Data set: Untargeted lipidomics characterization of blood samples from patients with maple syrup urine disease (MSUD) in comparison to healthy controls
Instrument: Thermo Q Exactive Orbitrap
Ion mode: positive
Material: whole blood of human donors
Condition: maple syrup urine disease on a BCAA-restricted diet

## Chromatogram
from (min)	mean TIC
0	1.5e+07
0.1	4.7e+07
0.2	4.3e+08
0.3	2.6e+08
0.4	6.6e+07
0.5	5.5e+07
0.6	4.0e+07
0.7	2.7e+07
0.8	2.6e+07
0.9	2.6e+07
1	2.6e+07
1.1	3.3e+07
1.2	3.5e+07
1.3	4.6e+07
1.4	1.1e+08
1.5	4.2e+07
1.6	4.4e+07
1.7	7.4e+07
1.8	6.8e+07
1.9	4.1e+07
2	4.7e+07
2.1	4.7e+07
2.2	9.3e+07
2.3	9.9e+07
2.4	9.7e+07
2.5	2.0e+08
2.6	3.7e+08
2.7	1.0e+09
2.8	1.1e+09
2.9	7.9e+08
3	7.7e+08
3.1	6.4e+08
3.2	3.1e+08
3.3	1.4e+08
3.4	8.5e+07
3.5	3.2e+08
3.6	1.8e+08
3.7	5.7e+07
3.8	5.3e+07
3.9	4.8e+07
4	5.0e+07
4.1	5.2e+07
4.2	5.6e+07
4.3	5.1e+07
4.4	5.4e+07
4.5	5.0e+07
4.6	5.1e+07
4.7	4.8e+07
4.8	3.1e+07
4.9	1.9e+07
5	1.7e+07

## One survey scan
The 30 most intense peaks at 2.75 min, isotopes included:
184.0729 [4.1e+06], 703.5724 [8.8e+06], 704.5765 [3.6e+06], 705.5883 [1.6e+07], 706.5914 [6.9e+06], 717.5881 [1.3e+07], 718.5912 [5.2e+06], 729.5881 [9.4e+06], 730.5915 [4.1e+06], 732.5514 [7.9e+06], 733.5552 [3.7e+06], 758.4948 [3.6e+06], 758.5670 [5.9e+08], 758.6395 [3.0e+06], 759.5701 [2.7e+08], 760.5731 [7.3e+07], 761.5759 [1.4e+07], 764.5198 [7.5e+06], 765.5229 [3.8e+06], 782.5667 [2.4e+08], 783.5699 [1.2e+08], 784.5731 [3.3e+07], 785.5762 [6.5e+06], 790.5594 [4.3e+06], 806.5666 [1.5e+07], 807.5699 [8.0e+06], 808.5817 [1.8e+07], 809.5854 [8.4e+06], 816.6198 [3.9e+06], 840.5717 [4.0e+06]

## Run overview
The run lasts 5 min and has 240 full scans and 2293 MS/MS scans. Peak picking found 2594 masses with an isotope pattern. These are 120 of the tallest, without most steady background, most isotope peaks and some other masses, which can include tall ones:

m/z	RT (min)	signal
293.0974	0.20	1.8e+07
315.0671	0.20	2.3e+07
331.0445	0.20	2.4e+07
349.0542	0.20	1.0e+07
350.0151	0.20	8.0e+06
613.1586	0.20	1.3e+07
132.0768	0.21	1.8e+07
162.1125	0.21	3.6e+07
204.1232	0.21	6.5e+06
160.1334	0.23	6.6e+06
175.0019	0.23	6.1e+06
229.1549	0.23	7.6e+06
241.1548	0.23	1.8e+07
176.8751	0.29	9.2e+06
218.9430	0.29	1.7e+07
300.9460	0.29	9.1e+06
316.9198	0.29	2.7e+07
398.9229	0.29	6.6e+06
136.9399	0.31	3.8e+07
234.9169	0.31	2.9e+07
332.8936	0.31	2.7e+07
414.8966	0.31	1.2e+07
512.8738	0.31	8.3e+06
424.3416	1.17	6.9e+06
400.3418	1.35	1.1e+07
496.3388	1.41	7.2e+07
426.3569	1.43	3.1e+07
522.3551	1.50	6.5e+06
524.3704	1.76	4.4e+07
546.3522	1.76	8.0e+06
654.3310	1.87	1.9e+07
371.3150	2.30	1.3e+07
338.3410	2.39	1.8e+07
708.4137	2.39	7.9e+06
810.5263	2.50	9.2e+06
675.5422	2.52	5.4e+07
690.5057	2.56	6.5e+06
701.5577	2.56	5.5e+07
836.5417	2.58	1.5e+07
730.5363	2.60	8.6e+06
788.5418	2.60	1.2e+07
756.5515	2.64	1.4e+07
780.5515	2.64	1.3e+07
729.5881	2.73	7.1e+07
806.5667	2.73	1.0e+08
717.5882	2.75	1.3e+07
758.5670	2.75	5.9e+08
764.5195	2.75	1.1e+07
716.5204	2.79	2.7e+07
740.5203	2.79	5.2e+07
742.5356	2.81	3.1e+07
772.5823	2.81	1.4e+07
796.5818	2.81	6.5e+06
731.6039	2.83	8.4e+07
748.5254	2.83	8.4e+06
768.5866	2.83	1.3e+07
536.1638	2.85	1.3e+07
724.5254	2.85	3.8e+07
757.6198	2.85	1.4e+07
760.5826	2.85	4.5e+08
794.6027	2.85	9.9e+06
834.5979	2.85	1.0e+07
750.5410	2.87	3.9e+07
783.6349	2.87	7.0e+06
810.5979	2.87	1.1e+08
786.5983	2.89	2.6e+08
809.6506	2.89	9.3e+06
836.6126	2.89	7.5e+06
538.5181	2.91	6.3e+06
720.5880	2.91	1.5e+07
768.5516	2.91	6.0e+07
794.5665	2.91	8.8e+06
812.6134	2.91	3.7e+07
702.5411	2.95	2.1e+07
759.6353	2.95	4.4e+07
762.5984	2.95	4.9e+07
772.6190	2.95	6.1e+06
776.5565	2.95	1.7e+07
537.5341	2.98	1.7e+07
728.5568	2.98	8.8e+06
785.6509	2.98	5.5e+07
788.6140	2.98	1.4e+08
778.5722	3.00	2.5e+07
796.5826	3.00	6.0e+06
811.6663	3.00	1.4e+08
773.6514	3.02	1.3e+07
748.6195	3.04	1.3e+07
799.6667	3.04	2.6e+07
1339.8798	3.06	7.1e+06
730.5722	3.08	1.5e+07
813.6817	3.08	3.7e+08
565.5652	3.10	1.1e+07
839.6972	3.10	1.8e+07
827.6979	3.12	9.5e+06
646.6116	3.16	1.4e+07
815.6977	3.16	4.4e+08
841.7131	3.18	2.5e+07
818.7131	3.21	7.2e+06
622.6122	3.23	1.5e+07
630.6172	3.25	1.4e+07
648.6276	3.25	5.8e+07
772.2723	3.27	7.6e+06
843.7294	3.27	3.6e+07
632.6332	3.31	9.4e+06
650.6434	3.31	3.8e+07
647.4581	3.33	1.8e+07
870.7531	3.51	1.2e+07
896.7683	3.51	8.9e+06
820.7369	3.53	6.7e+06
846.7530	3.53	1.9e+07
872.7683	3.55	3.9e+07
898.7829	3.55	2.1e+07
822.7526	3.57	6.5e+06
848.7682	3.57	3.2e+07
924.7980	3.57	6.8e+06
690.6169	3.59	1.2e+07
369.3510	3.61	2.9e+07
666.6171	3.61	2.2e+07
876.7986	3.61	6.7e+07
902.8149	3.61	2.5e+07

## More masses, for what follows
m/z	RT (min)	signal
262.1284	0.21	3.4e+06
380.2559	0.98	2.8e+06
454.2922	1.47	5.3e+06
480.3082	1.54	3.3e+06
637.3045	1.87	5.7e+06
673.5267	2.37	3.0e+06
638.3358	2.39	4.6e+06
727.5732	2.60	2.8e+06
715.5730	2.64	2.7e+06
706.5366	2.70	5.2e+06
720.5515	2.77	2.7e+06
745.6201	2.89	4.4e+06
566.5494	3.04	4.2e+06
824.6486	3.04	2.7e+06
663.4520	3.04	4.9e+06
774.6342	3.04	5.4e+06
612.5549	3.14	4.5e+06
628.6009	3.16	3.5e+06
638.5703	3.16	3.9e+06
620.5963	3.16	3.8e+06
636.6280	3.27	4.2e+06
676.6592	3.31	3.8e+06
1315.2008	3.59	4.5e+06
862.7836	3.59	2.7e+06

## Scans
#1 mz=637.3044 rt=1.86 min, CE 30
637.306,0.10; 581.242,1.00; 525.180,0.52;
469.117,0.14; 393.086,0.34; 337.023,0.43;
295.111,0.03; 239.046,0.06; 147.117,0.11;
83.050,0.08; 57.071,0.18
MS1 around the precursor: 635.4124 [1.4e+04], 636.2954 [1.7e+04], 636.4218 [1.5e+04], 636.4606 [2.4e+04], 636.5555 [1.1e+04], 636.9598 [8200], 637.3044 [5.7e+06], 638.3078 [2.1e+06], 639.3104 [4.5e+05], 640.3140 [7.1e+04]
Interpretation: Assigned ions: 581.242 C29H43O8P2+, 525.180 C25H35O8P2+, 337.023 C11H15O8P2+. Tentatively CC(C)(C)c1ccc(OP2(=O)OCC3(CO2)COP(=O)(Oc2ccc(C(C)(C)C)cc2C(C)(C)C)OC3)c(C(C)(C)C)c1 (C33H50O8P2, [M+H]+). Likely class: Organic phosphoric acids and derivatives.
Candidates for C33H50O8P2 [M+H]+, with the chance of each:
- CC(C)(C)c1ccc(OP2(=O)OCC3(CO2)COP(=O)(Oc2ccc(C(C)(C)C)cc2C(C)(C)C)OC3)c(C(C)(C)C)c1 65%
- not listed 35%

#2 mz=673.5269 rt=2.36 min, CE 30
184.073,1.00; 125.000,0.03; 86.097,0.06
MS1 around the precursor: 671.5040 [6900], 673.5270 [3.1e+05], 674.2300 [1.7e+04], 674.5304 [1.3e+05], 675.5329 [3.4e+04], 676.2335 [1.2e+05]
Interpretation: sphingomyelin; SM 32:2;O2; C37H73N2O6P; [M+H]+. Sum composition; the individual chains are not resolved.

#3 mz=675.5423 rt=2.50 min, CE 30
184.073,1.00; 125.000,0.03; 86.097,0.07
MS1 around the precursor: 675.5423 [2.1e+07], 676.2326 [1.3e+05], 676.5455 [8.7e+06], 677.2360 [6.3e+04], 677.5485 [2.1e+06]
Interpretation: Fragments: 184.073 C5H15NO4P+, 86.097 C5H12N+. Fragments are those of a sphingomyelin. Mass fits SM 32:1;O2, C37H75N2O6P, as [M+H]+. Only the total of carbons and double bonds is known.

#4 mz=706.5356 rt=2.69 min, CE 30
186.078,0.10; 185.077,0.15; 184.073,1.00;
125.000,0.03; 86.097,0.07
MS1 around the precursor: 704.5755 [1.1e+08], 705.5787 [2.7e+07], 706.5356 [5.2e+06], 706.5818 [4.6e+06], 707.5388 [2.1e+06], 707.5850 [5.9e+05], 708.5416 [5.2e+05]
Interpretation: [M+H]+ of PC 30:0, C38H76NO8P (rule-based lipid annotation).

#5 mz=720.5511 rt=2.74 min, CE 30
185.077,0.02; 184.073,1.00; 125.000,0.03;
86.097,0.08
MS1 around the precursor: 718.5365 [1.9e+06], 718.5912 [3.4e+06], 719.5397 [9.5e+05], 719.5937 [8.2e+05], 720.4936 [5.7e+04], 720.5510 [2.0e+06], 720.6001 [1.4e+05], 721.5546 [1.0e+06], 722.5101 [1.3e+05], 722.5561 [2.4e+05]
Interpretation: Fragments are those of a phosphatidylcholine. Mass fits PC 31:0, C39H78NO8P, as [M+H]+. Sum composition; the individual chains are not resolved.

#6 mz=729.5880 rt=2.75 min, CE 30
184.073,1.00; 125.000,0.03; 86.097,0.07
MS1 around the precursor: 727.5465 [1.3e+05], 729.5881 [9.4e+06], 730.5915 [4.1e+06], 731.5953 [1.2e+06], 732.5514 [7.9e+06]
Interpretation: Fragment formulas: 184.073 C5H15NO4P+, 86.097 C5H12N+. Fragments are those of a sphingomyelin. Mass fits SM 36:2;O2, C41H81N2O6P, as [M+H]+. Sum composition; the individual chains are not resolved.

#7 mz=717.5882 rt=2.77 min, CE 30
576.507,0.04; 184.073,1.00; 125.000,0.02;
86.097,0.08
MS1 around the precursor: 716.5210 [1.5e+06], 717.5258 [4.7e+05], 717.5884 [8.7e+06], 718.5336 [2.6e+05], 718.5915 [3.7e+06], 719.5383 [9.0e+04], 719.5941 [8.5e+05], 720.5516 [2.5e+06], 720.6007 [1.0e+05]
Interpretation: [M+H]+ of SM 35:1;O2, C40H81N2O6P (rule-based lipid annotation).

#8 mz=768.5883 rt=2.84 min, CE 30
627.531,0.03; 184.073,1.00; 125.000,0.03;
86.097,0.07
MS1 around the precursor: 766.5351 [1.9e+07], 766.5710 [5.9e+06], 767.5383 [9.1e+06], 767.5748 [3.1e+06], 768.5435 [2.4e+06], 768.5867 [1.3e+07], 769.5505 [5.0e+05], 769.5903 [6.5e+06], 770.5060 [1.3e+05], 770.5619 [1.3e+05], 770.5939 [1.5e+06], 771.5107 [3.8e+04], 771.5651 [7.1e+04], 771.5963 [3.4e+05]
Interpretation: ether phosphatidylcholine; PC O-36:4; C44H82NO7P; [M+H]+. Sum composition; the individual chains are not resolved.

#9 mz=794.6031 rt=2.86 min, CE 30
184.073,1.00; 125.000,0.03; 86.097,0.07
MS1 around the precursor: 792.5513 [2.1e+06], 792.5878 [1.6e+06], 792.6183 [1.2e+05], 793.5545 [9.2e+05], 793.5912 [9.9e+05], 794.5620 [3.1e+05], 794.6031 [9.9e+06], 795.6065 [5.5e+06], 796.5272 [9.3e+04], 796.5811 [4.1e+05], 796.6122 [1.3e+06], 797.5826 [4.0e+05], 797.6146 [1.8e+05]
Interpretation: [M+H]+ of PC O-38:5, C46H84NO7P (rule-based lipid annotation).

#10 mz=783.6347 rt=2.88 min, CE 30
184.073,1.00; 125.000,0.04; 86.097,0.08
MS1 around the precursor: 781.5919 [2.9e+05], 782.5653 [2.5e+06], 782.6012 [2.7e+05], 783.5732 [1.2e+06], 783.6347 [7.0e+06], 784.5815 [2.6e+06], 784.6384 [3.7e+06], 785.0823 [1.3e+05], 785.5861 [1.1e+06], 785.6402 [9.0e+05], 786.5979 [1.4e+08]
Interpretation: [M+H]+ of SM 40:3;O2, C45H87N2O6P (rule-based lipid annotation). Sum composition; the individual chains are not resolved.

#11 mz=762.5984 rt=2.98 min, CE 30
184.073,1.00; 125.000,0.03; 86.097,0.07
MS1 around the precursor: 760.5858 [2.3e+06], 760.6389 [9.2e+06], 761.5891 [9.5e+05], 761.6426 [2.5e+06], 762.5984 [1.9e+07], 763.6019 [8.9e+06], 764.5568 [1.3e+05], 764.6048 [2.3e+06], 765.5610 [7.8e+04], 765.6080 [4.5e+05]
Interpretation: Assigned ions: 184.073 C5H15NO4P+, 86.097 C5H12N+. [M+H]+ of PC 34:0, C42H84NO8P (rule-based lipid annotation).

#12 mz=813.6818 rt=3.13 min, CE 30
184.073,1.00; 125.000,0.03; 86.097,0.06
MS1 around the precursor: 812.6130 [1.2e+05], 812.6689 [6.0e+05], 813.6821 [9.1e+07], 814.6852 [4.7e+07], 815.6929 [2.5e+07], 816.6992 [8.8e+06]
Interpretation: sphingomyelin; SM 42:2;O2; C47H93N2O6P; [M+H]+.

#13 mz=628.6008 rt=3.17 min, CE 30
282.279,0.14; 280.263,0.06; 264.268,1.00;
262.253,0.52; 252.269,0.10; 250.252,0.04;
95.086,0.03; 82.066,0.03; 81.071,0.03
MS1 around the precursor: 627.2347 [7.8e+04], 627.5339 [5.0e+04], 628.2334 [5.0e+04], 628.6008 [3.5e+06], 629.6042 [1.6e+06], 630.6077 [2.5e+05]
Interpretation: Cer 42:3;O2, C42H79NO3, [M+H-H2O]+; ceramide by its class-specific fragments. Only the total of carbons and double bonds is known.

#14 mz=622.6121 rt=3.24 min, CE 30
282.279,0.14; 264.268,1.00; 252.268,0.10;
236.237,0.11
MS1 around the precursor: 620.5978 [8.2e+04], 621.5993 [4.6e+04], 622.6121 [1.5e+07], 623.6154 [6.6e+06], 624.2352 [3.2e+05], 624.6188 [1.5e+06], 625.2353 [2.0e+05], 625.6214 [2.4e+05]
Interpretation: [M+H]+ of Cer 18:1;O2/22:0, C40H79NO3 (rule-based lipid annotation).

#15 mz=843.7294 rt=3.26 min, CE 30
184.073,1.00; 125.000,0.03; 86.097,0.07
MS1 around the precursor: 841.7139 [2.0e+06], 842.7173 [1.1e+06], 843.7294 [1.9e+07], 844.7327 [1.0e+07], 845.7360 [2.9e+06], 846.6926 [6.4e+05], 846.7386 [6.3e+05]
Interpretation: SM 44:1;O2, C49H99N2O6P, [M+H]+; sphingomyelin by its class-specific fragments. Only the total of carbons and double bonds is known.

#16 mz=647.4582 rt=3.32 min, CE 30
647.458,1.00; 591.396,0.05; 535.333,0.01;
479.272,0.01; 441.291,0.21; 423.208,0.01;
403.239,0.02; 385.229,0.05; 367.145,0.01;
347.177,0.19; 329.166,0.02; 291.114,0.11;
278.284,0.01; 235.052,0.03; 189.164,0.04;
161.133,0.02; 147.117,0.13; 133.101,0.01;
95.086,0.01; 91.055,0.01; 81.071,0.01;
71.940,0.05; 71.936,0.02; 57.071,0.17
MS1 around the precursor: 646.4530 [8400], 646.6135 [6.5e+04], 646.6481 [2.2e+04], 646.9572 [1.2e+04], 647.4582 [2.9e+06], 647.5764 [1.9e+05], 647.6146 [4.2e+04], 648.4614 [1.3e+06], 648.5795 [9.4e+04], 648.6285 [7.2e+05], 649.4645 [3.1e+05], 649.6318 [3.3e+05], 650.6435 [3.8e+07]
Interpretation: Assigned product ions: 347.177 C20H28O3P+, 147.117 C11H15+, 57.071 C4H9+. Tentatively Irgafos 168, CC(C)(C)c1ccc(OP(Oc2ccc(C(C)(C)C)cc2C(C)(C)C)Oc2ccc(C(C)(C)C)cc2C(C)(C)C)c(C(C)(C)C)c1 (C42H63O3P, [M+H]+). Likely class: Benzene and substituted derivatives.
Candidates for C42H63O3P [M+H]+, with the chance of each:
- Irgafos 168, CC(C)(C)c1ccc(OP(Oc2ccc(C(C)(C)C)cc2C(C)(C)C)Oc2ccc(C(C)(C)C)cc2C(C)(C)C)c(C(C)(C)C)c1 61%
- tris(3,5-ditert-butylphenyl) phosphite, CC(C)(C)c1cc(OP(Oc2cc(C(C)(C)C)cc(C(C)(C)C)c2)Oc2cc(C(C)(C)C)cc(C(C)(C)C)c2)cc(C(C)(C)C)c1 4%
- not listed 35%

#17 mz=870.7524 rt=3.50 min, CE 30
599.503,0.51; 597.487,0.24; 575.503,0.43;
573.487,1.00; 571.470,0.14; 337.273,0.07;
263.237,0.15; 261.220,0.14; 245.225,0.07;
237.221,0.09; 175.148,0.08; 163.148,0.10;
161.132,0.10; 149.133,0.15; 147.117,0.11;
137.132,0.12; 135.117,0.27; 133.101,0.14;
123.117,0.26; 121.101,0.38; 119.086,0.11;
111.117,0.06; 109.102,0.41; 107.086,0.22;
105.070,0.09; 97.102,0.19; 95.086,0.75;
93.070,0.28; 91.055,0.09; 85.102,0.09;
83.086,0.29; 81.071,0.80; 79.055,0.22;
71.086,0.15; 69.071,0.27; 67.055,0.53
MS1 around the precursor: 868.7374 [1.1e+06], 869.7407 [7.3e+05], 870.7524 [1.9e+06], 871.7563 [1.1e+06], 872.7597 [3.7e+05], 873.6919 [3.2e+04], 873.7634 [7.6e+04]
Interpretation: Level 3: TG 52:5 | C55H96O6 | [M+NH4]+.

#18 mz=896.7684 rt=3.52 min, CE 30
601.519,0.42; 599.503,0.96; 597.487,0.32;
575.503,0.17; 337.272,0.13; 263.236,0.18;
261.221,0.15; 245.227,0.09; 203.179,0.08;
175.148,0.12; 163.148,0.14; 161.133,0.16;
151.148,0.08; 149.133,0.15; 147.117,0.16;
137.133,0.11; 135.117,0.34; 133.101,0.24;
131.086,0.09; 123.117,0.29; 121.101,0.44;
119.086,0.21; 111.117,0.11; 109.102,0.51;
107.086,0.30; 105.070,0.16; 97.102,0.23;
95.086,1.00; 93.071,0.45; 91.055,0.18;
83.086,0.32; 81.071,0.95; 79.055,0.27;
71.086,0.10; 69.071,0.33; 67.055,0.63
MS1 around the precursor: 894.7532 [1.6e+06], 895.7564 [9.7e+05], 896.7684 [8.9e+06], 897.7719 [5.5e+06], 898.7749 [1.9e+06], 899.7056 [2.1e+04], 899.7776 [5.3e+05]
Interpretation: Assigned ions: 599.503 C39H67O4+, 95.086 C7H11+, 81.071 C6H9+, 67.055 C5H7+. triacylglycerol; TG 54:6; C57H98O6; [M+NH4]+. Sum composition; the individual chains are not resolved.

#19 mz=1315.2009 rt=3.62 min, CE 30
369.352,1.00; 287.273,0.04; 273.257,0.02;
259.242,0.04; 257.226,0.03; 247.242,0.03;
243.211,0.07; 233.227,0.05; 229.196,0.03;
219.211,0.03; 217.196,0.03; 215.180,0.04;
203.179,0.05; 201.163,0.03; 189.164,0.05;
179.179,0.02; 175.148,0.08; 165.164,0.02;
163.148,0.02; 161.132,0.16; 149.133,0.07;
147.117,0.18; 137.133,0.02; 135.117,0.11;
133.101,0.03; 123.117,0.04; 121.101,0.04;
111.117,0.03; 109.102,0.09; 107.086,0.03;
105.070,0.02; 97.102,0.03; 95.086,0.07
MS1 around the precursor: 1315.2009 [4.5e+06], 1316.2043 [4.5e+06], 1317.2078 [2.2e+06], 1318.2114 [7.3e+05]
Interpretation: Lipid CE 18:2 (C45H76O2, [2M+NH4]+); chains and positions are not fixed. This ion alone may not settle the call.

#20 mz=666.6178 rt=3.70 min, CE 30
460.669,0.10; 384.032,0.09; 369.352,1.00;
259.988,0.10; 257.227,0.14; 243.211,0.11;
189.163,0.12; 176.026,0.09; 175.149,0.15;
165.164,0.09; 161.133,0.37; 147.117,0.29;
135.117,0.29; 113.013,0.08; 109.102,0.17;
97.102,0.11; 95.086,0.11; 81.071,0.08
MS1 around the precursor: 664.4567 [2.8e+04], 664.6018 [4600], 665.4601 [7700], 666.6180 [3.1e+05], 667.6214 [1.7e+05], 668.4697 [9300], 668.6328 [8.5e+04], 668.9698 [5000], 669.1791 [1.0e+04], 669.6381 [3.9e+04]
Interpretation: Elutes with scan 19, and together they fit one molecule, C45H76O2, as [2M+NH4]+ there and [M+NH4]+ here. [M+NH4]+ of CE 18:2, C45H76O2 (rule-based lipid annotation). Double-bond position and branching are not determined.

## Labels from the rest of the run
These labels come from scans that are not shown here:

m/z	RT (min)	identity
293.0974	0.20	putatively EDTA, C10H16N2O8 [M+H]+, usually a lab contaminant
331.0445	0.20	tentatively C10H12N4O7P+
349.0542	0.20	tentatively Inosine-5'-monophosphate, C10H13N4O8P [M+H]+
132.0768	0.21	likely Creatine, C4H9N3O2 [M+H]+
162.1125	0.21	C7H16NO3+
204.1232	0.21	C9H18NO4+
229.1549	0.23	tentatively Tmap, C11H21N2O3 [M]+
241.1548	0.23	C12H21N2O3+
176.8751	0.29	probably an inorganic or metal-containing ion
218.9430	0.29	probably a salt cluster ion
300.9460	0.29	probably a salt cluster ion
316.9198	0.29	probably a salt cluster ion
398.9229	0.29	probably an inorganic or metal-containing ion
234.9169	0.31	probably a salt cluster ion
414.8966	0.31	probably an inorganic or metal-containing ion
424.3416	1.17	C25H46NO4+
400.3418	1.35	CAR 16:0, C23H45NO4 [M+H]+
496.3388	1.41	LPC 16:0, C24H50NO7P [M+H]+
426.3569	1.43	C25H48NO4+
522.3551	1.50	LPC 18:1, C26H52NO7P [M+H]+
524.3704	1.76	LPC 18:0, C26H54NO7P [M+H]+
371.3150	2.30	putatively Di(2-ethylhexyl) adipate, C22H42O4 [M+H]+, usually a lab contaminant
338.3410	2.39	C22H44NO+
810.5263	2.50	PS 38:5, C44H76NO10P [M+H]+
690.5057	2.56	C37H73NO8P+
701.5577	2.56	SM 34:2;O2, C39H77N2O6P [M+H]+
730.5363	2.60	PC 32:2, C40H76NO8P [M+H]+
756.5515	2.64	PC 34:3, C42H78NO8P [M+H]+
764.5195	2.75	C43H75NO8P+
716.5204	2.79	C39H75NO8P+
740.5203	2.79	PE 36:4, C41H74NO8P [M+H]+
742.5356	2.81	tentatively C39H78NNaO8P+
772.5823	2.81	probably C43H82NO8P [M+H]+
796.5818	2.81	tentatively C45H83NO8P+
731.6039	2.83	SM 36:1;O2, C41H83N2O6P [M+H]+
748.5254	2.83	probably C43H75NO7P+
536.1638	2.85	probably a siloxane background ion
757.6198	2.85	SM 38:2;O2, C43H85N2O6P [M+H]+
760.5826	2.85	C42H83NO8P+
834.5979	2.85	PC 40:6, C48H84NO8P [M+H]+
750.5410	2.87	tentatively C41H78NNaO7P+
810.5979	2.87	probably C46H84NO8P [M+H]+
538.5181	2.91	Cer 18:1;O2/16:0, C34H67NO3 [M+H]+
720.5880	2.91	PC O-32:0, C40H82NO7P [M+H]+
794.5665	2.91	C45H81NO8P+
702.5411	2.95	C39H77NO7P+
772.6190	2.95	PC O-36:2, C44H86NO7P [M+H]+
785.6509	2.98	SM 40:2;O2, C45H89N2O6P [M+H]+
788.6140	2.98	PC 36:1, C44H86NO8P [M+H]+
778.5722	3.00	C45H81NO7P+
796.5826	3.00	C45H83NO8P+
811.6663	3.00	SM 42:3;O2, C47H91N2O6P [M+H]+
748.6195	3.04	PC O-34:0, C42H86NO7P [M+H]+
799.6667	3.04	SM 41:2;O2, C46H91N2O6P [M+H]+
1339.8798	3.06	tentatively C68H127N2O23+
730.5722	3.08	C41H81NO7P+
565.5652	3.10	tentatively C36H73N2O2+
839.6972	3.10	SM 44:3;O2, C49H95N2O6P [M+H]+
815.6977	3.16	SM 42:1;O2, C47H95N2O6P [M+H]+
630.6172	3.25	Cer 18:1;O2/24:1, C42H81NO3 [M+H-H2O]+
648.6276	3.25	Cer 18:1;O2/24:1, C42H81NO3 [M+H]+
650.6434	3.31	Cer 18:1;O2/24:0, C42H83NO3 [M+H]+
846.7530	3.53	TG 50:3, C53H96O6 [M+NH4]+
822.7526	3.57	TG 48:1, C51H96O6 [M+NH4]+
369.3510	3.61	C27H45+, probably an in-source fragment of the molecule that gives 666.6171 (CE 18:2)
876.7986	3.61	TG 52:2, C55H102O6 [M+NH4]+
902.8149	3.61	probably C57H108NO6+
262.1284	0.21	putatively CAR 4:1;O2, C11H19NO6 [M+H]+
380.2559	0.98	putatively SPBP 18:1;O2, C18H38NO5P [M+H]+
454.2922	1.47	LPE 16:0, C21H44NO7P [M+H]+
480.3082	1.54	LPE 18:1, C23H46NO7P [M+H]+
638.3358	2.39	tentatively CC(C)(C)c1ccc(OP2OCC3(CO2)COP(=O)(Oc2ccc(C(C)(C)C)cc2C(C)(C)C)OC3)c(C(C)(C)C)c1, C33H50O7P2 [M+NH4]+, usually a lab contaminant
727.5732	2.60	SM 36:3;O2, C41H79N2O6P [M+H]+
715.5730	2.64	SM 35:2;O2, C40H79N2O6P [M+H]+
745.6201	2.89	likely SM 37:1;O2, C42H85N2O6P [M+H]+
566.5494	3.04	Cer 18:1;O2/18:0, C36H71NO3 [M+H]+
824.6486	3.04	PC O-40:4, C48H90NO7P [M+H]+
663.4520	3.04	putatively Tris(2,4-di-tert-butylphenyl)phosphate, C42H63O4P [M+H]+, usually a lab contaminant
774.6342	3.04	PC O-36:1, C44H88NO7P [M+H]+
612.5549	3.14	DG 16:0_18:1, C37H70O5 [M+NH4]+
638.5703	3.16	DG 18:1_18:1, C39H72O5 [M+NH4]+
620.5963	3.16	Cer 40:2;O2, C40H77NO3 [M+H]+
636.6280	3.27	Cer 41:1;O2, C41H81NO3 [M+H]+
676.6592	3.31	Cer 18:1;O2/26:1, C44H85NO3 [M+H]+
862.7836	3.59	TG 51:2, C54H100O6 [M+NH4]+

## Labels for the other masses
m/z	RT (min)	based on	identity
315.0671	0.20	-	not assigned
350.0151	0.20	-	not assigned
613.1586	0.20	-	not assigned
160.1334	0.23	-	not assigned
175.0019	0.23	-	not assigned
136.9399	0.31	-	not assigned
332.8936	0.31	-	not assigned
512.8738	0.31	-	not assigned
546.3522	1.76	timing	probably [M+Na]+ of the molecule that gives 524.3704 (LPC 18:0)
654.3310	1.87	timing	probably [M+NH4]+ of the molecule that gives 637.3045 (C33H50O8P2), usually a lab contaminant
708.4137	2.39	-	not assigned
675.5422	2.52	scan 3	SM 32:1;O2, C37H75N2O6P [M+H]+
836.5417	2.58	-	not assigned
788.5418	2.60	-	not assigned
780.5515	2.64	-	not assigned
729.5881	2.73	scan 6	SM 36:2;O2, C41H81N2O6P [M+H]+
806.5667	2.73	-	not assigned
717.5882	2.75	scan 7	SM 35:1;O2, C40H81N2O6P [M+H]+
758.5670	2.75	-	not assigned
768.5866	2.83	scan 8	PC O-36:4, C44H82NO7P [M+H]+
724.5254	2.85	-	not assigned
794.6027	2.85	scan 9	PC O-38:5, C46H84NO7P [M+H]+
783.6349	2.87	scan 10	SM 40:3;O2, C45H87N2O6P [M+H]+
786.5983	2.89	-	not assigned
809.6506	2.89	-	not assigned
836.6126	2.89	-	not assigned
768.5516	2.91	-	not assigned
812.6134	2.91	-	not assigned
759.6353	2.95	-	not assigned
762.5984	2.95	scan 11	PC 34:0, C42H84NO8P [M+H]+
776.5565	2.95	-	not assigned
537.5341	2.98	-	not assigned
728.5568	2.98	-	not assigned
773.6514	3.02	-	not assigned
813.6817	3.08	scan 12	SM 42:2;O2, C47H93N2O6P [M+H]+
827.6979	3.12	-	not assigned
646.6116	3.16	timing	probably [M+H]+ of the molecule that gives 628.6009 (Cer 42:3;O2)
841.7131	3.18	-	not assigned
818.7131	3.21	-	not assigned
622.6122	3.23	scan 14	Cer 18:1;O2/22:0, C40H79NO3 [M+H]+
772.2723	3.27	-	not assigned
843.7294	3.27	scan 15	SM 44:1;O2, C49H99N2O6P [M+H]+
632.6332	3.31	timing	probably [M+H-H2O]+ of the molecule that gives 650.6434 (Cer 18:1;O2/24:0)
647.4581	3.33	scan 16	tentatively Irgafos 168, C42H63O3P [M+H]+, usually a lab contaminant
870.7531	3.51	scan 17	TG 52:5, C55H96O6 [M+NH4]+
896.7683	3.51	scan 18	TG 54:6, C57H98O6 [M+NH4]+
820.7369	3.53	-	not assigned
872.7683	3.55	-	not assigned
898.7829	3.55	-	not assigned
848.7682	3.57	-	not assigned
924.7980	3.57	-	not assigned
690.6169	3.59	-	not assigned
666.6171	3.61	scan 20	CE 18:2, C45H76O2 [M+NH4]+
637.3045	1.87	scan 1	tentatively CC(C)(C)c1ccc(OP2(=O)OCC3(CO2)COP(=O)(Oc2ccc(C(C)(C)C)cc2C(C)(C)C)OC3)c(C(C)(C)C)c1, C33H50O8P2 [M+H]+, usually a lab contaminant
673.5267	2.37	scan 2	SM 32:2;O2, C37H73N2O6P [M+H]+
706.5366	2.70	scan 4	PC 30:0, C38H76NO8P [M+H]+
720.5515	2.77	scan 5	PC 31:0, C39H78NO8P [M+H]+
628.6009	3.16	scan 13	Cer 42:3;O2, C42H79NO3 [M+H-H2O]+
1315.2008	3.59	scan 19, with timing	probably [2M+NH4]+ of the molecule that gives 666.6171 (CE 18:2)

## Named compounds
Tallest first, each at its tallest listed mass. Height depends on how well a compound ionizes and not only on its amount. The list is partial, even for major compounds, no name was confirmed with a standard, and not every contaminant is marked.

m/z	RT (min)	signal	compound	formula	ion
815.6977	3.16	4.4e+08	SM 42:1;O2	C47H95N2O6P	[M+H]+
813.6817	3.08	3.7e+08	SM 42:2;O2	C47H93N2O6P	[M+H]+
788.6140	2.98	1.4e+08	PC 36:1	C44H86NO8P	[M+H]+
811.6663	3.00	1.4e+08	SM 42:3;O2	C47H91N2O6P	[M+H]+
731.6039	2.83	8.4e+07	SM 36:1;O2	C41H83N2O6P	[M+H]+
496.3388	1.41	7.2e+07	LPC 16:0	C24H50NO7P	[M+H]+
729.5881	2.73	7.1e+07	SM 36:2;O2	C41H81N2O6P	[M+H]+
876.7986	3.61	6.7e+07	TG 52:2	C55H102O6	[M+NH4]+
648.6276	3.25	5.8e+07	Cer 18:1;O2/24:1	C42H81NO3	[M+H]+
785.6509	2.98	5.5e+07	SM 40:2;O2	C45H89N2O6P	[M+H]+
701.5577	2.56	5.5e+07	SM 34:2;O2	C39H77N2O6P	[M+H]+
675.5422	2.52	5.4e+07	SM 32:1;O2	C37H75N2O6P	[M+H]+
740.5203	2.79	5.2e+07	PE 36:4	C41H74NO8P	[M+H]+
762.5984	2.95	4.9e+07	PC 34:0	C42H84NO8P	[M+H]+
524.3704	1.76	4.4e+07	LPC 18:0	C26H54NO7P	[M+H]+
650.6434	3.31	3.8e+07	Cer 18:1;O2/24:0	C42H83NO3	[M+H]+
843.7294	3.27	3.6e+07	SM 44:1;O2	C49H99N2O6P	[M+H]+
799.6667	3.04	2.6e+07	SM 41:2;O2	C46H91N2O6P	[M+H]+
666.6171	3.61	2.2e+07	CE 18:2	C45H76O2	[M+NH4]+
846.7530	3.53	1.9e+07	TG 50:3	C53H96O6	[M+NH4]+
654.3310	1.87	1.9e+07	tentatively CC(C)(C)c1ccc(OP2(=O)OCC3(CO2)COP(=O)(Oc2ccc(C(C)(C)C)cc2C(C)(C)C)OC3)c(C(C)(C)C)c1, usually a lab contaminant	C33H50O8P2	probably [M+NH4]+
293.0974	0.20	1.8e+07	putatively EDTA, usually a lab contaminant	C10H16N2O8	[M+H]+
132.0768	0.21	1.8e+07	likely Creatine	C4H9N3O2	[M+H]+
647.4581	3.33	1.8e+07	tentatively Irgafos 168, usually a lab contaminant	C42H63O3P	[M+H]+
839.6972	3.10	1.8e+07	SM 44:3;O2	C49H95N2O6P	[M+H]+
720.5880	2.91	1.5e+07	PC O-32:0	C40H82NO7P	[M+H]+
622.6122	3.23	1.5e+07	Cer 18:1;O2/22:0	C40H79NO3	[M+H]+
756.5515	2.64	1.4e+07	PC 34:3	C42H78NO8P	[M+H]+
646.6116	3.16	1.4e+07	Cer 42:3;O2	C42H79NO3	probably [M+H]+
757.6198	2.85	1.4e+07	SM 38:2;O2	C43H85N2O6P	[M+H]+
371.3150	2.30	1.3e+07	putatively Di(2-ethylhexyl) adipate, usually a lab contaminant	C22H42O4	[M+H]+
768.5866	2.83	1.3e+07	PC O-36:4	C44H82NO7P	[M+H]+
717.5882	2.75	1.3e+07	SM 35:1;O2	C40H81N2O6P	[M+H]+
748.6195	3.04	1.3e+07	PC O-34:0	C42H86NO7P	[M+H]+
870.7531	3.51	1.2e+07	TG 52:5	C55H96O6	[M+NH4]+
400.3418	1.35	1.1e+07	CAR 16:0	C23H45NO4	[M+H]+
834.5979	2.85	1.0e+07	PC 40:6	C48H84NO8P	[M+H]+
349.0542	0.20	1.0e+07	tentatively Inosine-5'-monophosphate	C10H13N4O8P	[M+H]+
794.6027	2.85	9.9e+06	PC O-38:5	C46H84NO7P	[M+H]+
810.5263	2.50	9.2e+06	PS 38:5	C44H76NO10P	[M+H]+
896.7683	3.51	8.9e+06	TG 54:6	C57H98O6	[M+NH4]+
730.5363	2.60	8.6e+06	PC 32:2	C40H76NO8P	[M+H]+
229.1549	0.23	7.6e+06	tentatively Tmap	C11H21N2O3	[M]+
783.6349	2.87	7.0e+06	SM 40:3;O2	C45H87N2O6P	[M+H]+
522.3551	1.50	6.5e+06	LPC 18:1	C26H52NO7P	[M+H]+
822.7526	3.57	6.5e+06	TG 48:1	C51H96O6	[M+NH4]+
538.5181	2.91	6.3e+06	Cer 18:1;O2/16:0	C34H67NO3	[M+H]+
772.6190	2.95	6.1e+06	PC O-36:2	C44H86NO7P	[M+H]+
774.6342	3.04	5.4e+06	PC O-36:1	C44H88NO7P	[M+H]+
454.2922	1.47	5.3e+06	LPE 16:0	C21H44NO7P	[M+H]+
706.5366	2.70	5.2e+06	PC 30:0	C38H76NO8P	[M+H]+
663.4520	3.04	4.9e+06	putatively Tris(2,4-di-tert-butylphenyl)phosphate, usually a lab contaminant	C42H63O4P	[M+H]+
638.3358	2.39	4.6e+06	tentatively CC(C)(C)c1ccc(OP2OCC3(CO2)COP(=O)(Oc2ccc(C(C)(C)C)cc2C(C)(C)C)OC3)c(C(C)(C)C)c1, usually a lab contaminant	C33H50O7P2	[M+NH4]+
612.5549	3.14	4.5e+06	DG 16:0_18:1	C37H70O5	[M+NH4]+
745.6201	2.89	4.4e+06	likely SM 37:1;O2	C42H85N2O6P	[M+H]+
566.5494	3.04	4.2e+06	Cer 18:1;O2/18:0	C36H71NO3	[M+H]+
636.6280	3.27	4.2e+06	Cer 41:1;O2	C41H81NO3	[M+H]+
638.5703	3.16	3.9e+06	DG 18:1_18:1	C39H72O5	[M+NH4]+
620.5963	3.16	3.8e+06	Cer 40:2;O2	C40H77NO3	[M+H]+
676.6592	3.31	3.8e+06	Cer 18:1;O2/26:1	C44H85NO3	[M+H]+
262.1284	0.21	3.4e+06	putatively CAR 4:1;O2	C11H19NO6	[M+H]+
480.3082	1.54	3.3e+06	LPE 18:1	C23H46NO7P	[M+H]+
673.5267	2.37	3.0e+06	SM 32:2;O2	C37H73N2O6P	[M+H]+
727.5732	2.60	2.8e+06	SM 36:3;O2	C41H79N2O6P	[M+H]+
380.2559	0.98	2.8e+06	putatively SPBP 18:1;O2	C18H38NO5P	[M+H]+
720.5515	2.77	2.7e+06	PC 31:0	C39H78NO8P	[M+H]+
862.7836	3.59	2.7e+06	TG 51:2	C54H100O6	[M+NH4]+
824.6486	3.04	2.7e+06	PC O-40:4	C48H90NO7P	[M+H]+
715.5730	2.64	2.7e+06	SM 35:2;O2	C40H79N2O6P	[M+H]+